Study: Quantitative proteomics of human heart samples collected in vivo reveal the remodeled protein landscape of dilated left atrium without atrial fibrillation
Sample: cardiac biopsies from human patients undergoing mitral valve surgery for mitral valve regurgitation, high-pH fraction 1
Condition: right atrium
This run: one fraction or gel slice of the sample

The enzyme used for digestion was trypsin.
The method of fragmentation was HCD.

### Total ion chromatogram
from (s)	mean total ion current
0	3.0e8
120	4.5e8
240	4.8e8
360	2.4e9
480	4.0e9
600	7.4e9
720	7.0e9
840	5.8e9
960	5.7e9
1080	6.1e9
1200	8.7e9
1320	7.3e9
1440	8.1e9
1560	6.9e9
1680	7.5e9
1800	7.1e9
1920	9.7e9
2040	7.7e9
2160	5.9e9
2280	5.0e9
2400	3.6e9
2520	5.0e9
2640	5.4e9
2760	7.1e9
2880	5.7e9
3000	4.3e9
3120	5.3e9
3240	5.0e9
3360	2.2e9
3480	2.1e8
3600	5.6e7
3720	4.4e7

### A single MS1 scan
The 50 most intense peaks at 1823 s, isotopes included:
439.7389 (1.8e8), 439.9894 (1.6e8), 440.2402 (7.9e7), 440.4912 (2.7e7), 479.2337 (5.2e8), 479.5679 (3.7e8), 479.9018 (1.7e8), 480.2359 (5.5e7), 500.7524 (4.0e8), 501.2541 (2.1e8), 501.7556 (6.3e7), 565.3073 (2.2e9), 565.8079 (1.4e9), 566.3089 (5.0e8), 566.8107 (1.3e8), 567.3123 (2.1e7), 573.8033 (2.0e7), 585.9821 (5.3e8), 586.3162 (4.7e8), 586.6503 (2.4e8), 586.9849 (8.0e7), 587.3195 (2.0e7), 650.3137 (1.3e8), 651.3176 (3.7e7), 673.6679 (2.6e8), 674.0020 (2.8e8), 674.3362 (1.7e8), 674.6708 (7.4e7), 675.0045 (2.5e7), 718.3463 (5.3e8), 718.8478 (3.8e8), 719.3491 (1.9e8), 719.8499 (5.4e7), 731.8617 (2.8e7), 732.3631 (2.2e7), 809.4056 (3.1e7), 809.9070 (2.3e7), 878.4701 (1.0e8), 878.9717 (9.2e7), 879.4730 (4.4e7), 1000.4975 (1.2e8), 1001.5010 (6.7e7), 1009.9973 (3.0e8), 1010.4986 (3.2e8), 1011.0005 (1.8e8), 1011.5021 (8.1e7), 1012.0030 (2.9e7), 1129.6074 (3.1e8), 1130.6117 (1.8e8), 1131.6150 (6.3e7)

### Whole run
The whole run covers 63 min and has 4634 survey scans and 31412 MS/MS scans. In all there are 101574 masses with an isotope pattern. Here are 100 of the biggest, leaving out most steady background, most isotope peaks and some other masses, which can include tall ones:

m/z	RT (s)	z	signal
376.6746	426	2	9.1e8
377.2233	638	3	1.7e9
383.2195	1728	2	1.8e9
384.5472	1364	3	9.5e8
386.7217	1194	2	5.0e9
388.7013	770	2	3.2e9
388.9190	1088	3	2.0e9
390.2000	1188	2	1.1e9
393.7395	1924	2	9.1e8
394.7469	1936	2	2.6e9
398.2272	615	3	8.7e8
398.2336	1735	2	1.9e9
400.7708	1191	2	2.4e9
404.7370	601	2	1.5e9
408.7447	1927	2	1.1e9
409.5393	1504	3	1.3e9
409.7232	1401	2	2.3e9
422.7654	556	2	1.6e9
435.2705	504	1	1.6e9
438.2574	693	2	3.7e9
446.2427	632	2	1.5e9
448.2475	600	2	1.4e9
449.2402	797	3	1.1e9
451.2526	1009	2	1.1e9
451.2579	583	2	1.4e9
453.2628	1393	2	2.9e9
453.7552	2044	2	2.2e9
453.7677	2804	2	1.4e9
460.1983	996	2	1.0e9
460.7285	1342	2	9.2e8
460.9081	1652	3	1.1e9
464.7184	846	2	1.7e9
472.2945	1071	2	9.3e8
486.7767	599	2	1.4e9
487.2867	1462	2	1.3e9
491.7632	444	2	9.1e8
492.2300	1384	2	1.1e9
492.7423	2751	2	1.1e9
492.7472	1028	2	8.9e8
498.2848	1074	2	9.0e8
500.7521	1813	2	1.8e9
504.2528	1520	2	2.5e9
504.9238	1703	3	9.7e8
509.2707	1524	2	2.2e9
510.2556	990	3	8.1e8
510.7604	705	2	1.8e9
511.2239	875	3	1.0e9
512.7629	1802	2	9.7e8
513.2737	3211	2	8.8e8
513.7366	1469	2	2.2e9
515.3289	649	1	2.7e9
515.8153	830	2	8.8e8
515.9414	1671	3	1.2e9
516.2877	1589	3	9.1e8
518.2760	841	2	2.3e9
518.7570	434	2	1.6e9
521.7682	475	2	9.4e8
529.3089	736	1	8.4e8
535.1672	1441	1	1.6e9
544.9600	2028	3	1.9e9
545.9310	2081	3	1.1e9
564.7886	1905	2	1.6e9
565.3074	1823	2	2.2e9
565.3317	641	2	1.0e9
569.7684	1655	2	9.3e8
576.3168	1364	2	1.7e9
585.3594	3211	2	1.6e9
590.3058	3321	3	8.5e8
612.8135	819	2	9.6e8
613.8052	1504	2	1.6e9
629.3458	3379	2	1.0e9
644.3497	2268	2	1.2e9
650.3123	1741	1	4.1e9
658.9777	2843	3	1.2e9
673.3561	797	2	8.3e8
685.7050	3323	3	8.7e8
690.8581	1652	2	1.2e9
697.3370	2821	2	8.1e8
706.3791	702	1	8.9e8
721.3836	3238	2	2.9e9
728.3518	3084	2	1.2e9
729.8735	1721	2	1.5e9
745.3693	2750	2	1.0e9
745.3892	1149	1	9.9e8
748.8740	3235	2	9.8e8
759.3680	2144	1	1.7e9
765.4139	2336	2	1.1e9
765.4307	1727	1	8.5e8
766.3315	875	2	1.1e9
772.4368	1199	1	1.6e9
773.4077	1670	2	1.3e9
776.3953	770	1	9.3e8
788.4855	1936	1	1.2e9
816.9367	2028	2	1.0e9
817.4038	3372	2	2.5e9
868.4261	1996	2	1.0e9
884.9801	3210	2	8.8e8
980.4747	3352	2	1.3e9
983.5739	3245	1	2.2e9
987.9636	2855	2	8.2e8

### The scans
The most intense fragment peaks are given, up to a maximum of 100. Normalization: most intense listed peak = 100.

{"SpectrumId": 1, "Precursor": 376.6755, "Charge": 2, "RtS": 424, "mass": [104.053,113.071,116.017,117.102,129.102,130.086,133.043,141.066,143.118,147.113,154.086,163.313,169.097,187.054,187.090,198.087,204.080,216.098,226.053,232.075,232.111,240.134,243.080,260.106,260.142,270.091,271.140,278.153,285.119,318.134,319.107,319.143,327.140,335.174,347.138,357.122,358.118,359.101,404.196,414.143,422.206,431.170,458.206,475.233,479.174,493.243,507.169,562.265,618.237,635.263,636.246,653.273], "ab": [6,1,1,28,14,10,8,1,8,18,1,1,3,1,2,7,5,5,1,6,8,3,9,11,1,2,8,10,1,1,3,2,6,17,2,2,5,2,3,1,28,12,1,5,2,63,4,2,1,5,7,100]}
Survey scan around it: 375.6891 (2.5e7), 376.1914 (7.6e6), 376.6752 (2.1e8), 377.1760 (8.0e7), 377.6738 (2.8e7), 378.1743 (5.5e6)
Assignments:
m/z 147.113: y_1
m/z 278.153: y_2
m/z 335.174: y_3
m/z 422.206: y_4
m/z 493.243: y_5
m/z 653.273: y_6
m/z 327.140: y_6(2+)
m/z 260.106: b_2
m/z 129.102: y_1-H2O
m/z 130.086: y_1-NH3
m/z 260.142: y_2-H2O
m/z 404.196: y_4-H2O
m/z 475.233: y_5-H2O
m/z 635.263: y_6-H2O
m/z 636.246: y_6-NH3
m/z 318.134: y_6-H2O(2+)
m/z 232.111: a_2
m/z 198.087: internal ASG-H2O
m/z 204.080: internal C[Carbamidomethyl]A-CO
m/z 216.098: internal ASG
m/z 232.075: internal C[Carbamidomethyl]A
m/z 319.107: internal C[Carbamidomethyl]AS
m/z 347.138: internal ASGM
m/z 104.053: imm(M)
m/z 133.043: imm(C(cam))
Interpretation: VC[Carbamidomethyl]ASGMK - 99%

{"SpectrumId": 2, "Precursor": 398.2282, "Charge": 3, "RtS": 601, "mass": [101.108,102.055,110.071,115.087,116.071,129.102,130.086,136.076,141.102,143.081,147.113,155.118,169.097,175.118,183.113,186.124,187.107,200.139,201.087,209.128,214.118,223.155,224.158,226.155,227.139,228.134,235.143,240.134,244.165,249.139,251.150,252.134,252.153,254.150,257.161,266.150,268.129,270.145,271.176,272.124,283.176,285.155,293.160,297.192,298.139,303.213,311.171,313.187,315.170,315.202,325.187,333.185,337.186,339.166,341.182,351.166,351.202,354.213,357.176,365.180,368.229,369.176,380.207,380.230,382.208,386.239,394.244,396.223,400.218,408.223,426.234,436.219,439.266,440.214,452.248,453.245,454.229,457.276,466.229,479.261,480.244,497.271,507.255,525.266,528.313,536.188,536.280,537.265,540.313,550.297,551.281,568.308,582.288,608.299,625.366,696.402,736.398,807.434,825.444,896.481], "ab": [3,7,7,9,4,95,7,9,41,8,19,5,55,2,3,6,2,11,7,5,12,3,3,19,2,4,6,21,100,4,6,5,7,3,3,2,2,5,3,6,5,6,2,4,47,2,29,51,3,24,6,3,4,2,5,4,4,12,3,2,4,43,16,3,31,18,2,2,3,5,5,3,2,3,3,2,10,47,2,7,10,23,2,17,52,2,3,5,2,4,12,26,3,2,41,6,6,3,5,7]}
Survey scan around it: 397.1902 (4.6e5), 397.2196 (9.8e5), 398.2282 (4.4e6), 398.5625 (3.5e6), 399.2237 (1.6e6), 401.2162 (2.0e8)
Assignments:
m/z 147.113: y_1
m/z 244.165: y_2
m/z 315.202: y_3
m/z 386.239: y_4
m/z 457.276: y_5
m/z 528.313: y_6
m/z 625.366: y_7
m/z 313.187: y_7(2+)
m/z 696.402: y_8
m/z 825.444: y_9
m/z 896.481: y_10
m/z 200.139: b_2
m/z 297.192: b_3
m/z 368.229: b_4
m/z 497.271: b_5
m/z 249.139: b_5(2+)
m/z 568.308: b_6
m/z 333.185: b_7(2+)
m/z 736.398: b_8
m/z 807.434: b_9
m/z 129.102: y_1-H2O
m/z 130.086: y_1-NH3
m/z 226.155: y_2-H2O
m/z 227.139: y_2-NH3
m/z 183.113: b_2-NH3
m/z 351.202: b_4-NH3
m/z 479.261: b_5-H2O
m/z 480.244: b_5-NH3
m/z 240.134: b_5-H2O(2+)
m/z 550.297: b_6-H2O
m/z 551.281: b_6-NH3
m/z 540.313: a_6
m/z 115.087: internal AA-CO
m/z 141.102: internal PA-CO
m/z 143.081: internal AA
m/z 169.097: internal PA
m/z 201.087: internal AE
m/z 214.118: internal AAA
m/z 272.124: internal AEA
m/z 285.155: internal AAAA
m/z 298.139: internal PAE
m/z 311.171: internal APAA
m/z 369.176: internal PAEA
m/z 382.208: internal PAAAA
m/z 426.234: internal KPAE
m/z 466.229: internal PAEAP
m/z 537.265: internal PAEAPA
m/z 101.108: imm(K)
m/z 102.055: imm(E)
Interpretation: AKPAEAPAAAAPK - 99%

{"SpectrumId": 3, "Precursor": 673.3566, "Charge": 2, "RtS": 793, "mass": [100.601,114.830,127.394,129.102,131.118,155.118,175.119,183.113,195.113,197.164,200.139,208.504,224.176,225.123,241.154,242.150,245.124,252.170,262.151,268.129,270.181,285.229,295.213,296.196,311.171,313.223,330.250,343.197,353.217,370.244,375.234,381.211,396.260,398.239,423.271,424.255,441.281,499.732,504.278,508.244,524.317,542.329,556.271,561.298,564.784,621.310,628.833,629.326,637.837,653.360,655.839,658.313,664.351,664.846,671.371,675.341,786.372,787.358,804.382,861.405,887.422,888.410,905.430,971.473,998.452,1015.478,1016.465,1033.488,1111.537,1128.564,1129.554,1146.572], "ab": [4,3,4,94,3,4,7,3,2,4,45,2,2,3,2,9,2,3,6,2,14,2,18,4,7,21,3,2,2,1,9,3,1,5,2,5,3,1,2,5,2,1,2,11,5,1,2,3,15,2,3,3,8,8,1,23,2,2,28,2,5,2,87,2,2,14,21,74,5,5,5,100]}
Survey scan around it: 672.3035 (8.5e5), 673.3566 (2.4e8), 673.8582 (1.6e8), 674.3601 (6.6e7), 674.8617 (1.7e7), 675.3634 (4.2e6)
Assignments:
m/z 175.119: y_1
m/z 262.151: y_2
m/z 375.234: y_3
m/z 504.278: y_4
m/z 561.298: y_5
m/z 675.341: y_6
m/z 804.382: y_7
m/z 905.430: y_8
m/z 1033.488: y_9
m/z 1146.572: y_10
m/z 637.837: y_11(2+)
m/z 200.139: b_2
m/z 313.223: b_3
m/z 441.281: b_4
m/z 542.329: b_5
m/z 671.371: b_6
m/z 971.473: b_9
m/z 245.124: y_2-NH3
m/z 658.313: y_6-NH3
m/z 786.372: y_7-H2O
m/z 787.358: y_7-NH3
m/z 887.422: y_8-H2O
m/z 888.410: y_8-NH3
m/z 1015.478: y_9-H2O
m/z 1016.465: y_9-NH3
m/z 508.244: y_9-H2O(2+)
m/z 1128.564: y_10-H2O
m/z 1129.554: y_10-NH3
m/z 564.784: y_10-H2O(2+)
m/z 628.833: y_11-H2O(2+)
m/z 629.326: y_11-NH3(2+)
m/z 183.113: b_2-NH3
m/z 295.213: b_3-H2O
m/z 296.196: b_3-NH3
m/z 423.271: b_4-H2O
m/z 424.255: b_4-NH3
m/z 524.317: b_5-H2O
m/z 653.360: b_6-H2O
m/z 285.229: a_3
m/z 664.351: precursor-H2O(2+)
m/z 664.846: precursor-NH3(2+)
m/z 242.150: internal LQ
m/z 343.197: internal LQT
m/z 370.244: internal KLQ
Interpretation: AKLQTENGELSR - 99%

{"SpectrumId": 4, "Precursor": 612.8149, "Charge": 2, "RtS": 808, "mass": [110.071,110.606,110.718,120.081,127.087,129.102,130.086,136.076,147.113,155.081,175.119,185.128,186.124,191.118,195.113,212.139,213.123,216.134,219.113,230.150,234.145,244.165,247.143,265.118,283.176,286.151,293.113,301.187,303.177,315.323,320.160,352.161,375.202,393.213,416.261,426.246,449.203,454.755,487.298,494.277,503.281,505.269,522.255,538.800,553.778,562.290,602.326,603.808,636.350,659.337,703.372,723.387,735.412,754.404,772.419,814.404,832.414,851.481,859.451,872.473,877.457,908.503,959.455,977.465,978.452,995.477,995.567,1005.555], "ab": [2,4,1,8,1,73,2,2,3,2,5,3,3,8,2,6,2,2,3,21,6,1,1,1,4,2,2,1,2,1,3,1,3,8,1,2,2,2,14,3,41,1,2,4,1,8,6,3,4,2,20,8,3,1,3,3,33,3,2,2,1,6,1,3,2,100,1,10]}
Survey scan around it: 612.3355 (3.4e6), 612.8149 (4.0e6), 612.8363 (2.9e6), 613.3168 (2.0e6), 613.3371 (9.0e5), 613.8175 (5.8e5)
Assignments:
m/z 175.119: y_1
m/z 303.177: y_2
m/z 416.261: y_3
m/z 487.298: y_4
m/z 602.326: y_5
m/z 703.372: y_6
m/z 832.414: y_7
m/z 995.477: y_8
m/z 562.290: y_9(2+)
m/z 230.150: b_2
m/z 393.213: b_3
m/z 522.255: b_4
m/z 286.151: y_2-NH3
m/z 814.404: y_7-H2O
m/z 977.465: y_8-H2O
m/z 978.452: y_8-NH3
m/z 553.778: y_9-NH3(2+)
m/z 212.139: b_2-H2O
m/z 213.123: b_2-NH3
m/z 375.202: b_3-H2O
m/z 603.808: precursor-H2O(2+)
m/z 185.128: internal AI
m/z 265.118: internal YE-CO
m/z 293.113: internal YE
m/z 136.076: imm(Y)
Interpretation: TKYETDAIQR - 99%

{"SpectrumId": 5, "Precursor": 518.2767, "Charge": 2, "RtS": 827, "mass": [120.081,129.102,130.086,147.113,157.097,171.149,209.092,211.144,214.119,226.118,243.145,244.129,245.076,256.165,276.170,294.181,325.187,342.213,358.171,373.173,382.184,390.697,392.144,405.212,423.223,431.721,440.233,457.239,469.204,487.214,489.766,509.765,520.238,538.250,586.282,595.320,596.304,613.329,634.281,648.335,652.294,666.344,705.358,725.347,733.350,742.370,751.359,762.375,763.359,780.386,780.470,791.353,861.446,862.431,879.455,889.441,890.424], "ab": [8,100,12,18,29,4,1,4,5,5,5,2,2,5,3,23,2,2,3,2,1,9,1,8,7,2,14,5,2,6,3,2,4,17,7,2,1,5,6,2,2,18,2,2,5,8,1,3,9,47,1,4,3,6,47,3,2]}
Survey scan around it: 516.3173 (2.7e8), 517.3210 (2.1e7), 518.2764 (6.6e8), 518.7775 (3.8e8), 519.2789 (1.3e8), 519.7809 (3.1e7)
Assignments:
m/z 147.113: y_1
m/z 294.181: y_2
m/z 423.223: y_3
m/z 538.250: y_4
m/z 666.344: y_5
m/z 780.386: y_6
m/z 390.697: y_6(2+)
m/z 879.455: y_7
m/z 440.233: y_7(2+)
m/z 489.766: y_8(2+)
m/z 157.097: b_2
m/z 256.165: b_3
m/z 613.329: b_6
m/z 742.370: b_7
m/z 889.441: b_8
m/z 130.086: y_1-NH3
m/z 276.170: y_2-H2O
m/z 405.212: y_3-H2O
m/z 520.238: y_4-H2O
m/z 648.335: y_5-H2O
m/z 762.375: y_6-H2O
m/z 763.359: y_6-NH3
m/z 382.184: y_6-NH3(2+)
m/z 861.446: y_7-H2O
m/z 862.431: y_7-NH3
m/z 431.721: y_7-NH3(2+)
m/z 595.320: b_6-H2O
m/z 596.304: b_6-NH3
m/z 725.347: b_7-NH3
m/z 129.102: a_2
m/z 509.765: precursor-NH3(2+)
m/z 214.119: internal VN
m/z 243.145: internal NK
m/z 244.129: internal KD
m/z 245.076: internal DE
m/z 342.213: internal VNK
m/z 358.171: internal NKD
m/z 373.173: internal KDE
m/z 392.144: internal DEF
m/z 457.239: internal VNKD
m/z 487.214: internal NKDE
m/z 120.081: imm(F)
Interpretation: GVVNKDEFK - 99%

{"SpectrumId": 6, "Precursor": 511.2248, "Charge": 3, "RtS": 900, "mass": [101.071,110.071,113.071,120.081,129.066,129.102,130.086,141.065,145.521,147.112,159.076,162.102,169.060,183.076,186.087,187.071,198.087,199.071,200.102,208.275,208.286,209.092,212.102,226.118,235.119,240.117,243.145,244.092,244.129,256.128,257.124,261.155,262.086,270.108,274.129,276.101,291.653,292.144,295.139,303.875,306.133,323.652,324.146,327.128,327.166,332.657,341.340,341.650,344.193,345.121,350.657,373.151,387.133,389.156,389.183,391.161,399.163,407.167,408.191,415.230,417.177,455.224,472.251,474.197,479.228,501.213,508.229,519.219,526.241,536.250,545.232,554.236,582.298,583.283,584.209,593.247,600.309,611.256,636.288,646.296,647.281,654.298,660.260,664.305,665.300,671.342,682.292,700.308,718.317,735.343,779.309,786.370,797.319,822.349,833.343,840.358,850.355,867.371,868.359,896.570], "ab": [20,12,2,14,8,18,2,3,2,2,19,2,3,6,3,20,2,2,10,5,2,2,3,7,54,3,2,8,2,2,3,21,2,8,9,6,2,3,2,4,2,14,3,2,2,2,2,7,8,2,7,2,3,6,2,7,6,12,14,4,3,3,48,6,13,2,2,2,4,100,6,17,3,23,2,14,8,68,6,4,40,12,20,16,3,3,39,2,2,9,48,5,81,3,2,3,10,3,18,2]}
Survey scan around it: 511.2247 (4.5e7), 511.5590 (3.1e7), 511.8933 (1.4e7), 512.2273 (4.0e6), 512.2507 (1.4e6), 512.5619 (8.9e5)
Assignments:
m/z 147.112: y_1
m/z 261.155: y_2
m/z 408.191: y_3
m/z 479.228: y_4
m/z 240.117: y_4(2+)
m/z 536.250: y_5
m/z 664.305: y_6
m/z 332.657: y_6(2+)
m/z 735.343: y_7
m/z 235.119: b_2
m/z 292.144: b_3
m/z 407.167: b_4
m/z 554.236: b_5
m/z 611.256: b_6
m/z 306.133: b_6(2+)
m/z 682.292: b_7
m/z 341.650: b_7(2+)
m/z 797.319: b_8
m/z 399.163: b_8(2+)
m/z 868.359: b_9
m/z 129.102: y_1-H2O
m/z 130.086: y_1-NH3
m/z 243.145: y_2-H2O
m/z 244.129: y_2-NH3
m/z 344.193: y_3-CH4SO
m/z 391.161: y_3-NH3
m/z 415.230: y_4-CH4SO
m/z 472.251: y_5-CH4SO
m/z 519.219: y_5-NH3
m/z 600.309: y_6-CH4SO
m/z 647.281: y_6-NH3
m/z 324.146: y_6-NH3(2+)
m/z 671.342: y_7-CH4SO
m/z 718.317: y_7-NH3
m/z 786.370: y_8-CH4SO
m/z 833.343: y_8-NH3
m/z 417.177: y_8-NH3(2+)
m/z 274.129: b_3-H2O
m/z 389.156: b_4-H2O
m/z 593.247: b_6-H2O
m/z 779.309: b_8-H2O
m/z 526.241: a_5
m/z 654.298: a_7
m/z 840.358: a_9
m/z 129.066: internal GA
m/z 159.076: internal AD-CO
m/z 186.087: internal QG
m/z 187.071: internal AD
m/z 200.102: internal AQ
m/z 244.092: internal GAD
m/z 257.124: internal AQG
m/z 262.086: internal M[Oxidation]N
m/z 270.108: internal PGD
m/z 276.101: internal GAM[Oxidation]
m/z 474.197: internal PGDFG
m/z 545.232: internal PGDFGA
m/z 101.071: imm(Q)
m/z 110.071: imm(H)
m/z 120.081: imm(F)
Interpretation: HPGDFGADAQGAM[Oxidation]NK - 99%

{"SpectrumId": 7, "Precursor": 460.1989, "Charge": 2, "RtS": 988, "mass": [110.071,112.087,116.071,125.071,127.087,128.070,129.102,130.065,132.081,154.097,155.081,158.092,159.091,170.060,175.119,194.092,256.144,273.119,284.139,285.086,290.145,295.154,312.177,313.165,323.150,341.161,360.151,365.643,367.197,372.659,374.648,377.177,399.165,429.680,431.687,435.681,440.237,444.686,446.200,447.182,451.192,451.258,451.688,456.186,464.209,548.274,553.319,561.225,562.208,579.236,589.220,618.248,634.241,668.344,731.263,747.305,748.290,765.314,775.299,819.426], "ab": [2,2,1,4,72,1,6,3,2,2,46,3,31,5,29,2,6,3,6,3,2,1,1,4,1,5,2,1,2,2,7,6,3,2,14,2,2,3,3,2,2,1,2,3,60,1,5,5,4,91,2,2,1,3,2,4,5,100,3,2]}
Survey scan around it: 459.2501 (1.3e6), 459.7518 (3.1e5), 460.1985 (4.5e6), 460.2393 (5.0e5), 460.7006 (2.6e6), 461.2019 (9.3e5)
Assignments:
m/z 175.119: y_1
m/z 290.145: y_2
m/z 377.177: y_3
m/z 464.209: y_4
m/z 579.236: y_5
m/z 765.314: y_6
m/z 431.687: y_7(2+)
m/z 155.081: b_2
m/z 341.161: b_3
m/z 456.186: b_4
m/z 158.092: y_1-NH3
m/z 273.119: y_2-NH3
m/z 360.151: y_3-NH3
m/z 446.200: y_4-H2O
m/z 447.182: y_4-NH3
m/z 561.225: y_5-H2O
m/z 562.208: y_5-NH3
m/z 747.305: y_6-H2O
m/z 748.290: y_6-NH3
m/z 374.648: y_6-NH3(2+)
m/z 323.150: b_3-H2O
m/z 127.087: a_2
m/z 313.165: a_3
m/z 451.192: precursor-H2O(2+)
m/z 451.688: precursor-NH3(2+)
m/z 256.144: internal PW-CO
m/z 284.139: internal PW
m/z 399.165: internal PWD
m/z 112.087: imm(R-NH3)
m/z 159.091: imm(W)
Interpretation: GPWDSSDR - 99%

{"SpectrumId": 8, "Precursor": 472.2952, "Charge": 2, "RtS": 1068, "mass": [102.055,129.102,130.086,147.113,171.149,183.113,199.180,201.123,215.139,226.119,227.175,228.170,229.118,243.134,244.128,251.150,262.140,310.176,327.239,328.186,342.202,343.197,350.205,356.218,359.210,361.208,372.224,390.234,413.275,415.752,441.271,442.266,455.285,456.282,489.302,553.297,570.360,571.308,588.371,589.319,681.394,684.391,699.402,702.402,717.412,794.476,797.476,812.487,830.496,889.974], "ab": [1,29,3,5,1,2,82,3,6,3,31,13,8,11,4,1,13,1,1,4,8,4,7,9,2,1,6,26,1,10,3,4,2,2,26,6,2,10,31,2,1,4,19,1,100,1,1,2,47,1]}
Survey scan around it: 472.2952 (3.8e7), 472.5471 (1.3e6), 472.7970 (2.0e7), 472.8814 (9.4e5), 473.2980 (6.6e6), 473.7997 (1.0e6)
Assignments:
m/z 147.113: y_1
m/z 262.140: y_2
m/z 390.234: y_3
m/z 489.302: y_4
m/z 588.371: y_5
m/z 717.412: y_6
m/z 359.210: y_6(2+)
m/z 830.496: y_7
m/z 415.752: y_7(2+)
m/z 227.175: b_2
m/z 356.218: b_3
m/z 455.285: b_4
m/z 797.476: b_7
m/z 129.102: y_1-H2O
m/z 130.086: y_1-NH3
m/z 244.128: y_2-H2O
m/z 372.224: y_3-H2O
m/z 570.360: y_5-H2O
m/z 699.402: y_6-H2O
m/z 350.205: y_6-H2O(2+)
m/z 812.487: y_7-H2O
m/z 199.180: a_2
m/z 201.123: internal EV-CO
m/z 215.139: internal LE-CO
m/z 228.170: internal VK
m/z 229.118: internal EV
m/z 243.134: internal LE
m/z 310.176: internal EVV-H2O
m/z 327.239: internal VVK
m/z 328.186: internal EVV
m/z 342.202: internal LEV
m/z 343.197: internal VKD
m/z 441.271: internal LEVV
m/z 442.266: internal VVKD
m/z 456.282: internal EVVK
m/z 102.055: imm(E)
Interpretation: ILEVVKDK - 99%

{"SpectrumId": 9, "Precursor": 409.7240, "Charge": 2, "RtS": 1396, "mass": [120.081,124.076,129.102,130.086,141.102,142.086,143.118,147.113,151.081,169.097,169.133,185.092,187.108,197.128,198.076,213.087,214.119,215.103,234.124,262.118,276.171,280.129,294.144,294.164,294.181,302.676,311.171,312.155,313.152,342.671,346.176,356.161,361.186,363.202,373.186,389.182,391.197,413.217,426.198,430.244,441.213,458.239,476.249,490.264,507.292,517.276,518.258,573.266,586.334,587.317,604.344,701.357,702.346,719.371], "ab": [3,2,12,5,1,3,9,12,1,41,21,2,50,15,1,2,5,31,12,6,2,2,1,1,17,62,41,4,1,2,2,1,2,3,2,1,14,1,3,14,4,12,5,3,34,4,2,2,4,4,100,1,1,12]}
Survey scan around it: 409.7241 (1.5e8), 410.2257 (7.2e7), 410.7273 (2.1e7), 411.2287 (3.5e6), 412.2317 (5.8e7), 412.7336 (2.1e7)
Assignments:
m/z 147.113: y_1
m/z 294.181: y_2
m/z 507.292: y_4
m/z 604.344: y_5
m/z 302.676: y_5(2+)
m/z 719.371: y_6
m/z 215.103: b_2
m/z 312.155: b_3
m/z 129.102: y_1-H2O
m/z 130.086: y_1-NH3
m/z 276.171: y_2-H2O
m/z 391.197: y_3-NH3
m/z 490.264: y_4-NH3
m/z 587.317: y_5-NH3
m/z 294.164: y_5-NH3(2+)
m/z 701.357: y_6-H2O
m/z 702.346: y_6-NH3
m/z 294.144: b_3-H2O
m/z 187.108: a_2
m/z 169.133: internal PV-CO
m/z 185.092: internal DP-CO
m/z 197.128: internal PV
m/z 213.087: internal DP
m/z 214.119: internal VN
m/z 234.124: internal NF-CO
m/z 262.118: internal NF
m/z 311.171: internal PVN
m/z 361.186: internal VNF
m/z 426.198: internal DPVN
m/z 458.239: internal PVNF
m/z 120.081: imm(F)
Interpretation: VDPVNFK - 98%

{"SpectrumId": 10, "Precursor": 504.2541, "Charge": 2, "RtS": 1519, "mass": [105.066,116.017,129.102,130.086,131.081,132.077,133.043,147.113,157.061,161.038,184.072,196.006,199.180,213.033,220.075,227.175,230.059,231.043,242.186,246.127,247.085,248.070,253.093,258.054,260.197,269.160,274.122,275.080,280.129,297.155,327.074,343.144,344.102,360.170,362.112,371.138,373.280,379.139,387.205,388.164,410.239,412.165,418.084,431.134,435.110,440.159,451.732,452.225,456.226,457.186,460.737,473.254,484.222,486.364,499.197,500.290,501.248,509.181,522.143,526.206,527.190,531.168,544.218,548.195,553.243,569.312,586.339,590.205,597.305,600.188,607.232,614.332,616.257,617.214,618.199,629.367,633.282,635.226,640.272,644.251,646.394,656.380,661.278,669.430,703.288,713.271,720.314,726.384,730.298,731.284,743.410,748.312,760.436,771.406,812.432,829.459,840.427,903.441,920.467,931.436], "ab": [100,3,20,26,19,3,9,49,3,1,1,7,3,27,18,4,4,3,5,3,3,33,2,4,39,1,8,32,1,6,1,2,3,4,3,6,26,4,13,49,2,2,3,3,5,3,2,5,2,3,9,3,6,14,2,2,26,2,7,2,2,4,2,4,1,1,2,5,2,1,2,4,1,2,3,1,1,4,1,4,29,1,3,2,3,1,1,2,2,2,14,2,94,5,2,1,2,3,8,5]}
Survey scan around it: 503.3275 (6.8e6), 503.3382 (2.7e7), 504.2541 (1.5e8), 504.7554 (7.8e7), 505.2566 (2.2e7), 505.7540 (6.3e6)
Assignments:
m/z 147.113: y_1
m/z 260.197: y_2
m/z 373.280: y_3
m/z 486.364: y_4
m/z 646.394: y_5
m/z 760.436: y_6
m/z 920.467: y_7
m/z 460.737: y_7(2+)
m/z 248.070: b_2
m/z 362.112: b_3
m/z 522.143: b_4
m/z 635.226: b_5
m/z 748.312: b_6
m/z 129.102: y_1-H2O
m/z 130.086: y_1-NH3
m/z 242.186: y_2-H2O
m/z 629.367: y_5-NH3
m/z 743.410: y_6-NH3
m/z 903.441: y_7-NH3
m/z 452.225: y_7-NH3(2+)
m/z 230.059: b_2-H2O
m/z 344.102: b_3-H2O
m/z 617.214: b_5-H2O
m/z 618.199: b_5-NH3
m/z 730.298: b_6-H2O
m/z 731.284: b_6-NH3
m/z 220.075: a_2
m/z 607.232: a_5
m/z 720.314: a_6
m/z 199.180: internal LL-CO
m/z 227.175: internal LL
m/z 246.127: internal C[Carbamidomethyl]L-CO
m/z 247.085: internal C[Carbamidomethyl]N-CO
m/z 274.122: internal C[Carbamidomethyl]L
m/z 275.080: internal C[Carbamidomethyl]N
m/z 387.205: internal C[Carbamidomethyl]LL
m/z 388.164: internal NC[Carbamidomethyl]L
m/z 435.110: internal C[Carbamidomethyl]NC[Carbamidomethyl]
m/z 500.290: internal C[Carbamidomethyl]LLL
m/z 501.248: internal NC[Carbamidomethyl]LL
m/z 548.195: internal C[Carbamidomethyl]NC[Carbamidomethyl]L
m/z 133.043: imm(C(cam))
Interpretation: SC[Carbamidomethyl]NC[Carbamidomethyl]LLLK - 99%

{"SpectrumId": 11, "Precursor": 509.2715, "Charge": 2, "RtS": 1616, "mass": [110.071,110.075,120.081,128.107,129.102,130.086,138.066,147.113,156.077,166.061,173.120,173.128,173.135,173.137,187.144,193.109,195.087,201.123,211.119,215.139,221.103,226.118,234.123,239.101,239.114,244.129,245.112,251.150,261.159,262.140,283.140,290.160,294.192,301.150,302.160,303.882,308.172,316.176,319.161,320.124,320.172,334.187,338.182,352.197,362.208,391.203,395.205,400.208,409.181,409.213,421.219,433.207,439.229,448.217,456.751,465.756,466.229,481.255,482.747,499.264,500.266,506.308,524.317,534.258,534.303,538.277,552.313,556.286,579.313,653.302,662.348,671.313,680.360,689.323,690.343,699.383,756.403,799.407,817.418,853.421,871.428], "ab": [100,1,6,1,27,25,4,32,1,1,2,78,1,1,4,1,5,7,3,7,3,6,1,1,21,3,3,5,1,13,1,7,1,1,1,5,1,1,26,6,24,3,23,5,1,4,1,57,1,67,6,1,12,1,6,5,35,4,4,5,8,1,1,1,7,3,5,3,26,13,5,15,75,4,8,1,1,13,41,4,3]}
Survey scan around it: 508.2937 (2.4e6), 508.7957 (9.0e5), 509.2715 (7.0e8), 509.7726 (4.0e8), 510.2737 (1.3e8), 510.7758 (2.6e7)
Assignments:
m/z 147.113: y_1
m/z 262.140: y_2
m/z 319.161: y_3
m/z 466.229: y_4
m/z 579.313: y_5
m/z 290.160: y_5(2+)
m/z 680.360: y_6
m/z 817.418: y_7
m/z 409.213: y_7(2+)
m/z 465.756: y_8(2+)
m/z 201.123: b_2
m/z 338.182: b_3
m/z 439.229: b_4
m/z 552.313: b_5
m/z 699.383: b_6
m/z 756.403: b_7
m/z 871.428: b_8
m/z 129.102: y_1-H2O
m/z 130.086: y_1-NH3
m/z 244.129: y_2-H2O
m/z 245.112: y_2-NH3
m/z 301.150: y_3-H2O
m/z 448.217: y_4-H2O
m/z 662.348: y_6-H2O
m/z 799.407: y_7-H2O
m/z 400.208: y_7-H2O(2+)
m/z 456.751: y_8-H2O(2+)
m/z 320.172: b_3-H2O
m/z 421.219: b_4-H2O
m/z 534.303: b_5-H2O
m/z 853.421: b_8-H2O
m/z 173.128: a_2
m/z 524.317: a_5
m/z 500.266: precursor-H2O(2+)
m/z 187.144: internal TL-CO
m/z 211.119: internal HT-CO
m/z 215.139: internal TL
m/z 221.103: internal HT-H2O
m/z 239.114: internal HT
m/z 251.150: internal LH
m/z 261.159: internal LF
m/z 320.124: internal FGD
m/z 334.187: internal LHT-H2O
m/z 352.197: internal LHT
m/z 362.208: internal TLF
m/z 433.207: internal LFGD
m/z 499.264: internal HTLF
m/z 110.071: imm(H)
m/z 120.081: imm(F)
Interpretation: SLHTLFGDK - 99%

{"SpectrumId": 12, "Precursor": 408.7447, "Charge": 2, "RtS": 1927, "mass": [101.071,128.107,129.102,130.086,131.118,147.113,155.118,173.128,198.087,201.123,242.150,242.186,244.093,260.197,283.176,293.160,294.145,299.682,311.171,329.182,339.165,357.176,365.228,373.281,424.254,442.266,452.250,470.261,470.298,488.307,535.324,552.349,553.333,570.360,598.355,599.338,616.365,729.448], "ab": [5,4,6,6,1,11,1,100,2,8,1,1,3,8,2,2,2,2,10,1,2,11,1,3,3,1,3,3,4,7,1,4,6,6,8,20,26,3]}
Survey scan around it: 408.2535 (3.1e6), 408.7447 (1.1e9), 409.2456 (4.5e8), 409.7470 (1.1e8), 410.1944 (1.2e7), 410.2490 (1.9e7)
Assignments:
m/z 147.113: y_1
m/z 260.197: y_2
m/z 373.281: y_3
m/z 488.307: y_4
m/z 616.365: y_5
m/z 729.448: y_6
m/z 365.228: y_6(2+)
m/z 201.123: b_2
m/z 329.182: b_3
m/z 129.102: y_1-H2O
m/z 130.086: y_1-NH3
m/z 242.186: y_2-H2O
m/z 470.298: y_4-H2O
m/z 598.355: y_5-H2O
m/z 599.338: y_5-NH3
m/z 299.682: y_5-H2O(2+)
m/z 311.171: b_3-H2O
m/z 173.128: a_2
m/z 242.150: internal IQ
m/z 244.093: internal QD
m/z 357.176: internal IQD
m/z 470.261: internal IQDL
m/z 101.071: imm(Q)
Interpretation: SIQDLIK - 99%

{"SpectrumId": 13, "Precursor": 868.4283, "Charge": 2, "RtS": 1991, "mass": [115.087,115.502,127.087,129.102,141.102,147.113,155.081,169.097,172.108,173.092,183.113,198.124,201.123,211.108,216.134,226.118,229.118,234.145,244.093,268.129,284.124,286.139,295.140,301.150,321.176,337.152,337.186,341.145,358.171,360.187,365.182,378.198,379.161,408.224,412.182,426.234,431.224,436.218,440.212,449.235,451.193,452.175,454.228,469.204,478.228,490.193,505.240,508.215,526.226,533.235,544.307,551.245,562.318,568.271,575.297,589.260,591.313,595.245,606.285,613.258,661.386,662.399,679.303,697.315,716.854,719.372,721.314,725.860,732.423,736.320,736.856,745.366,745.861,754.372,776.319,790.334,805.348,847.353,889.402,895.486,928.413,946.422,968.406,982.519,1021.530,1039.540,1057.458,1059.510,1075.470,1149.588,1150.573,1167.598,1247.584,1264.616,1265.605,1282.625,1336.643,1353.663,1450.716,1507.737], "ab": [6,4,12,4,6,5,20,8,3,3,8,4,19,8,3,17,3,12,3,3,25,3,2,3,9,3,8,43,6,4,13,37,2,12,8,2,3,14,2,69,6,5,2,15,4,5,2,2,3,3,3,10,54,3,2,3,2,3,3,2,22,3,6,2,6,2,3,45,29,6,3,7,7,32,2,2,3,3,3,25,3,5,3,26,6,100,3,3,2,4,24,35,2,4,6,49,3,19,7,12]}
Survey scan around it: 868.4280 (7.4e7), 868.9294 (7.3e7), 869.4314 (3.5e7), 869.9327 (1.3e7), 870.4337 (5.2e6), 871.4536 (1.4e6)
Assignments:
m/z 147.113: y_1
m/z 234.145: y_2
m/z 321.176: y_3
m/z 378.198: y_4
m/z 449.235: y_5
m/z 562.318: y_6
m/z 661.386: y_7
m/z 732.423: y_8
m/z 895.486: y_9
m/z 982.519: y_10
m/z 1039.540: y_11
m/z 1167.598: y_12
m/z 1282.625: y_13
m/z 1353.663: y_14
m/z 1450.716: y_15
m/z 725.860: y_15(2+)
m/z 1507.737: y_16
m/z 754.372: y_16(2+)
m/z 229.118: b_2
m/z 286.139: b_3
m/z 454.228: b_5
m/z 697.315: b_7
m/z 1075.470: b_11
m/z 129.102: y_1-H2O
m/z 216.134: y_2-H2O
m/z 360.187: y_4-H2O
m/z 431.224: y_5-H2O
m/z 544.307: y_6-H2O
m/z 1021.530: y_11-H2O
m/z 1149.588: y_12-H2O
m/z 1150.573: y_12-NH3
m/z 575.297: y_12-H2O(2+)
m/z 1264.616: y_13-H2O
m/z 1265.605: y_13-NH3
m/z 1336.643: y_14-NH3
m/z 716.854: y_15-H2O(2+)
m/z 745.366: y_16-H2O(2+)
m/z 745.861: y_16-NH3(2+)
m/z 211.108: b_2-H2O
m/z 268.129: b_3-H2O
m/z 365.182: b_4-H2O
m/z 436.218: b_5-H2O
m/z 551.245: b_6-H2O
m/z 679.303: b_7-H2O
m/z 736.320: b_8-H2O
m/z 1057.458: b_11-H2O
m/z 201.123: a_2
m/z 426.234: a_5
m/z 127.087: internal GP-CO
m/z 141.102: internal PA-CO
m/z 155.081: internal GP
m/z 169.097: internal PA
m/z 226.118: internal GPA
m/z 244.093: internal DQ
m/z 284.124: internal PAD
m/z 341.145: internal GPAD
m/z 379.161: internal GSYA
m/z 412.182: internal PADQ
m/z 469.204: internal PADQG
Interpretation: EVGPADQGSYAVIAGSSK - 99%

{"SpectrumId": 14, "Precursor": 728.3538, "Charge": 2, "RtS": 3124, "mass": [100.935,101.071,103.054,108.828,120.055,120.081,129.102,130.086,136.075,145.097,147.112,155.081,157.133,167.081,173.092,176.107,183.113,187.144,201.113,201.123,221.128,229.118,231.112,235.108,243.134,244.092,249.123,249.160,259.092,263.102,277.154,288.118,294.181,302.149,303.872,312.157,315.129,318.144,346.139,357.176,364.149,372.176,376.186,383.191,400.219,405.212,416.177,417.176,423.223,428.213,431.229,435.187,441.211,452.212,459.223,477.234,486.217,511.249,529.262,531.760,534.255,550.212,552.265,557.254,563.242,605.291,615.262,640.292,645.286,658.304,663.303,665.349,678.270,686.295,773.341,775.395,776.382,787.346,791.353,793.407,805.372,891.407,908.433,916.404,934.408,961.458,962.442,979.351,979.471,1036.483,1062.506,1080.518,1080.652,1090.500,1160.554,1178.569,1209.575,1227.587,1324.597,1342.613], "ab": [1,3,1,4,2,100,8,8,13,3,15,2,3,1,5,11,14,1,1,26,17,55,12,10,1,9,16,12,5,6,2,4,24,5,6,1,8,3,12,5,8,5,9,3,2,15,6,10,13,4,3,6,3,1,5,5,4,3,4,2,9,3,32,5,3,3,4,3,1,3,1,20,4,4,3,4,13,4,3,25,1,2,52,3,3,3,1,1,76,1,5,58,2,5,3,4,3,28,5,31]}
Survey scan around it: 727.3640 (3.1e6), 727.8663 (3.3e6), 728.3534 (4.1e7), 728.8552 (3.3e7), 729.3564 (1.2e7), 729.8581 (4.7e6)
Assignments:
m/z 147.112: y_1
m/z 294.181: y_2
m/z 423.223: y_3
m/z 552.265: y_4
m/z 665.349: y_5
m/z 793.407: y_6
m/z 908.433: y_7
m/z 979.471: y_8
m/z 1080.518: y_9
m/z 1227.587: y_10
m/z 1342.613: y_11
m/z 229.118: b_2
m/z 376.186: b_3
m/z 477.234: b_4
m/z 663.303: b_6
m/z 791.353: b_7
m/z 129.102: y_1-H2O
m/z 130.086: y_1-NH3
m/z 277.154: y_2-NH3
m/z 405.212: y_3-H2O
m/z 534.255: y_4-H2O
m/z 775.395: y_6-H2O
m/z 776.382: y_6-NH3
m/z 891.407: y_7-NH3
m/z 961.458: y_8-H2O
m/z 962.442: y_8-NH3
m/z 1062.506: y_9-H2O
m/z 531.760: y_9-H2O(2+)
m/z 1209.575: y_10-H2O
m/z 605.291: y_10-H2O(2+)
m/z 1324.597: y_11-H2O
m/z 459.223: b_4-H2O
m/z 645.286: b_6-H2O
m/z 773.341: b_7-H2O
m/z 201.123: a_2
m/z 145.097: internal TA-CO
m/z 155.081: internal TA-H2O
m/z 173.092: internal TA
m/z 221.128: internal FT-CO
m/z 231.112: internal FT-H2O
m/z 235.108: internal DF-CO
m/z 243.134: internal IE
m/z 244.092: internal DQ
m/z 249.123: internal FT
m/z 259.092: internal EE
m/z 263.102: internal DF
m/z 288.118: internal TAD
m/z 315.129: internal ADQ
m/z 346.139: internal DFT-H2O
m/z 357.176: internal DQI
m/z 364.149: internal DFT
m/z 372.176: internal IEE
m/z 416.177: internal TADQ
m/z 428.213: internal ADQI
m/z 435.187: internal DFTA
m/z 486.217: internal DQIE
m/z 101.071: imm(Q)
m/z 120.081: imm(F)
Interpretation: IDFTADQIEEFK - 99%

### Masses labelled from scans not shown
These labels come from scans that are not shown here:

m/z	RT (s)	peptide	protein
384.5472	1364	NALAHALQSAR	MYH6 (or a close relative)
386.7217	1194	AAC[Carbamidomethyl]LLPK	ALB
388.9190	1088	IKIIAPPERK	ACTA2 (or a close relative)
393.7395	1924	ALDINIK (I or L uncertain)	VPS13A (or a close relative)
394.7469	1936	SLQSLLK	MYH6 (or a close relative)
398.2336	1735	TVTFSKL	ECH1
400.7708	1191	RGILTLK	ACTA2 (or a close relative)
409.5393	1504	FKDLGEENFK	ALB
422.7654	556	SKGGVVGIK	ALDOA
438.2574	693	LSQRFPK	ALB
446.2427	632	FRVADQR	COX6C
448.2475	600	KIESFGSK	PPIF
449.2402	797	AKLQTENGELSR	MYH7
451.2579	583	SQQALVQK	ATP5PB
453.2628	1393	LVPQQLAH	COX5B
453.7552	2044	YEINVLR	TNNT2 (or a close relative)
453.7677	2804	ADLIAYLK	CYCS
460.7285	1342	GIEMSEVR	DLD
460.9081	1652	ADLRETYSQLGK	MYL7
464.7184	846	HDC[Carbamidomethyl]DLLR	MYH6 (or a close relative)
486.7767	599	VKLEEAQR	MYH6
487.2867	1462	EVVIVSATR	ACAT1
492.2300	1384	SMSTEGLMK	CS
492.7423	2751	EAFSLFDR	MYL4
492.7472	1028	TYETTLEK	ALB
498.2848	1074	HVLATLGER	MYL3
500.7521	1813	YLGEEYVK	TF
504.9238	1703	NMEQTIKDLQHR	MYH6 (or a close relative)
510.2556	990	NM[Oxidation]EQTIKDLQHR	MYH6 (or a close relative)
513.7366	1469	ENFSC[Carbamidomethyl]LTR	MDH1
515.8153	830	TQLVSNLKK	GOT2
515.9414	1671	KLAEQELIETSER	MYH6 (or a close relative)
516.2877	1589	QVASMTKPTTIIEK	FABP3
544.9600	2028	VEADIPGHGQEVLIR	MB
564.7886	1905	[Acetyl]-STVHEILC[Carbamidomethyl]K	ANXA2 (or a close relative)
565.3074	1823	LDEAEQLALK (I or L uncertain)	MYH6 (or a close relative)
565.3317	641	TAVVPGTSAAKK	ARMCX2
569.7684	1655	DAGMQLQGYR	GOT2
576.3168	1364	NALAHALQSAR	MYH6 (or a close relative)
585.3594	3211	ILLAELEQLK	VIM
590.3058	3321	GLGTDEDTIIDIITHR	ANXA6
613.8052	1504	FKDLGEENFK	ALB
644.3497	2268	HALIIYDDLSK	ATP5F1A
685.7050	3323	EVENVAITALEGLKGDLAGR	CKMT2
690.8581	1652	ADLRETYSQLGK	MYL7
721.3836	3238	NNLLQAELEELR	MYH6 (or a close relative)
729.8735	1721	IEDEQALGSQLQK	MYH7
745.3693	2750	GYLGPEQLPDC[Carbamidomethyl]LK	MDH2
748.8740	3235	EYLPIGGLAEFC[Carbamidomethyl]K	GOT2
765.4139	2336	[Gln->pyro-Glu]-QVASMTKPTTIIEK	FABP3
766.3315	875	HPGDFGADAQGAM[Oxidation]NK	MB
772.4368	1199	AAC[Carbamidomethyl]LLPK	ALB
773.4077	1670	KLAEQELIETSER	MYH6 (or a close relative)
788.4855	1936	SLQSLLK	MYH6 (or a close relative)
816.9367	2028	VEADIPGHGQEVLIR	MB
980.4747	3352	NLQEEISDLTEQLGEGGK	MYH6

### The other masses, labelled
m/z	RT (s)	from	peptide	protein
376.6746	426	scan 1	VC[Carbamidomethyl]ASGMK	ACAT1
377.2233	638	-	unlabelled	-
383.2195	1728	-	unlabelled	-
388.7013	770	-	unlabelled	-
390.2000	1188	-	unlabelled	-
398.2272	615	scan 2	AKPAEAPAAAAPK	DLST
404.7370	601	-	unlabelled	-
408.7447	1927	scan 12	SIQDLIK	UBR3
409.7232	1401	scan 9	VDPVNFK	HBA1 (or a close relative)
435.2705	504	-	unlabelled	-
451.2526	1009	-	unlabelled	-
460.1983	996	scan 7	GPWDSSDR	NPPA
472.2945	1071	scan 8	ILEVVKDK	COX5A
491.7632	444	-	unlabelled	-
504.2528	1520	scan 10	SC[Carbamidomethyl]NC[Carbamidomethyl]LLLK	ENO1
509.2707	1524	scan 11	SLHTLFGDK	ALB
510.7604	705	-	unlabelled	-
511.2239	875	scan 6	HPGDFGADAQGAM[Oxidation]NK	MB
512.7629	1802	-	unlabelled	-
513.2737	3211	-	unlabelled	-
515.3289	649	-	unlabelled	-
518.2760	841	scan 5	GVVNKDEFK	MYL7
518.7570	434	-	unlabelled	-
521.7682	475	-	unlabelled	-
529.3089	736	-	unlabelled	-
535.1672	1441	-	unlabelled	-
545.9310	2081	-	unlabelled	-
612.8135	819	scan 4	TKYETDAIQR	MYH6 (or a close relative)
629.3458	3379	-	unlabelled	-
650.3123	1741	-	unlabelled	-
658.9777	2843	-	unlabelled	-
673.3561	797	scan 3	AKLQTENGELSR	MYH7
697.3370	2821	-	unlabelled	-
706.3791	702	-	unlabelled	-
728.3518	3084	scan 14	IDFTADQIEEFK	MYL4
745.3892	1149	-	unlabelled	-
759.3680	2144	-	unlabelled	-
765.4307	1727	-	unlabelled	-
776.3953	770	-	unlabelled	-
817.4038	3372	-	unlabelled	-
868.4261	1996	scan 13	EVGPADQGSYAVIAGSSK	MYBPC3
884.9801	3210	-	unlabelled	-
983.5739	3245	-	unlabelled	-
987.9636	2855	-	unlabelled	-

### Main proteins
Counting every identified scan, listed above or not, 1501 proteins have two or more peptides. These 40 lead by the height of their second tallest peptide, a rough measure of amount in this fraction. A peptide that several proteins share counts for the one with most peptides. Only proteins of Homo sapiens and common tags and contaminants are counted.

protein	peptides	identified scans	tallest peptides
Albumin (ALB, P02768)	66	175	5.0e9 3.7e9 2.7e9
Myosin-6 (MYH6, P13533)	160	542	2.9e9 2.6e9 2.2e9
Actin, aortic smooth muscle (ACTA2, P62736) (or a close relative)	38	121	2.4e9 2.2e9 2.0e9
Myosin regulatory light chain 2, atrial isoform (MYL7, Q01449)	19	57	2.3e9 1.2e9 7.0e8
Myosin-7 (MYH7, P12883)	44	117	1.5e9 1.1e9 7.3e8
Myoglobin (MB, P02144)	26	81	1.9e9 1.1e9 2.7e8
Myosin light chain 4 (MYL4, P12829)	21	67	1.2e9 1.1e9 4.7e8
Aspartate aminotransferase, mitochondrial (GOT2, P00505)	15	25	9.8e8 9.3e8 8.8e8
Acetyl-CoA acetyltransferase, mitochondrial (ACAT1, P24752)	13	25	1.3e9 9.1e8 1.8e8
Dihydrolipoyl dehydrogenase, mitochondrial (DLD, P09622)	9	25	9.2e8 9.0e8 2.4e8
Malate dehydrogenase, mitochondrial (MDH2, P40926)	8	18	1.0e9 8.5e8 5.1e8
Immunoglobulin gamma-1 heavy chain (P0DOX5)	9	19	1.7e9 7.9e8 5.2e8
Serotransferrin (TF, P02787)	28	53	1.8e9 7.6e8 5.2e8
Alpha-enolase (ENO1, P06733)	10	31	2.5e9 7.6e8 3.0e8
ATP synthase peripheral stalk subunit b, mitochondrial (ATP5PB, P24539)	10	19	1.4e9 7.6e8 4.3e8
Myosin-binding protein C, cardiac-type (MYBPC3, Q14896)	36	74	1.0e9 7.0e8 3.7e8
Glyceraldehyde-3-phosphate dehydrogenase (GAPDH, P04406)	24	88	7.1e8 6.5e8 4.9e8
Creatine kinase S-type, mitochondrial (CKMT2, P17540)	15	73	8.7e8 6.5e8 6.1e8
Tropomyosin alpha-1 chain (TPM1, P09493)	32	59	8.8e8 5.7e8 3.8e8
Malate dehydrogenase, cytoplasmic (MDH1, P40925)	12	57	2.2e9 5.6e8 3.2e8
Creatine kinase M-type (CKM, P06732)	31	102	5.6e8 4.9e8 3.7e8
ATP synthase F(1) complex subunit alpha, mitochondrial (ATP5F1A, P25705)	19	49	1.2e9 4.9e8 4.0e8
Heat shock 70 kDa protein 1A (HSPA1A, P0DMV8)	11	17	4.3e8 4.2e8 9.0e7
Stress-70 protein, mitochondrial (HSPA9, P38646)	16	40	6.4e8 4.0e8 2.6e8
Triosephosphate isomerase (TPI1, P60174)	10	34	4.1e8 3.9e8 1.2e8
Solute carrier family 25 member 3 (SLC25A3, Q00325)	7	13	5.8e8 3.9e8 7.2e7
Succinate--CoA ligase [ADP-forming] subunit beta, mitochondrial (SUCLA2, Q9P2R7)	6	9	5.3e8 3.9e8 1.8e7
Apolipoprotein A-I (APOA1, P02647)	11	20	7.1e8 3.8e8 6.2e7
Desmin (DES, P17661)	25	62	5.6e8 3.7e8 2.9e8
Cysteine-rich protein 2 (CRIP2, P52943)	7	12	5.2e8 3.7e8 1.0e7
Annexin A2 (ANXA2, P07355)	8	9	1.6e9 3.1e8 1.3e8
Transitional endoplasmic reticulum ATPase (VCP, P55072)	12	27	6.4e8 3.0e8 8.2e7
Troponin T, cardiac muscle (TNNT2, P45379)	10	21	2.2e9 3.0e8 2.1e8
Heat shock cognate 71 kDa protein (HSPA8, P11142)	15	31	3.9e8 2.9e8 9.1e7
Citrate synthase, mitochondrial (CS, O75390)	6	17	1.1e9 2.9e8 2.6e8
Sarcoplasmic/endoplasmic reticulum calcium ATPase 2 (ATP2A2, P16615)	15	34	3.5e8 2.8e8 1.0e8
Pyruvate dehydrogenase E1 component subunit beta, mitochondrial (PDHB, P11177)	5	10	8.5e8 2.8e8 3.3e6
Trifunctional enzyme subunit alpha, mitochondrial (HADHA, P40939)	18	43	4.5e8 2.7e8 2.5e8
Hemoglobin subunit alpha (HBA1, P69905)	10	23	2.3e9 2.7e8 2.0e8
Myosin light chain 3 (MYL3, P08590)	6	15	9.0e8 2.6e8 3.0e7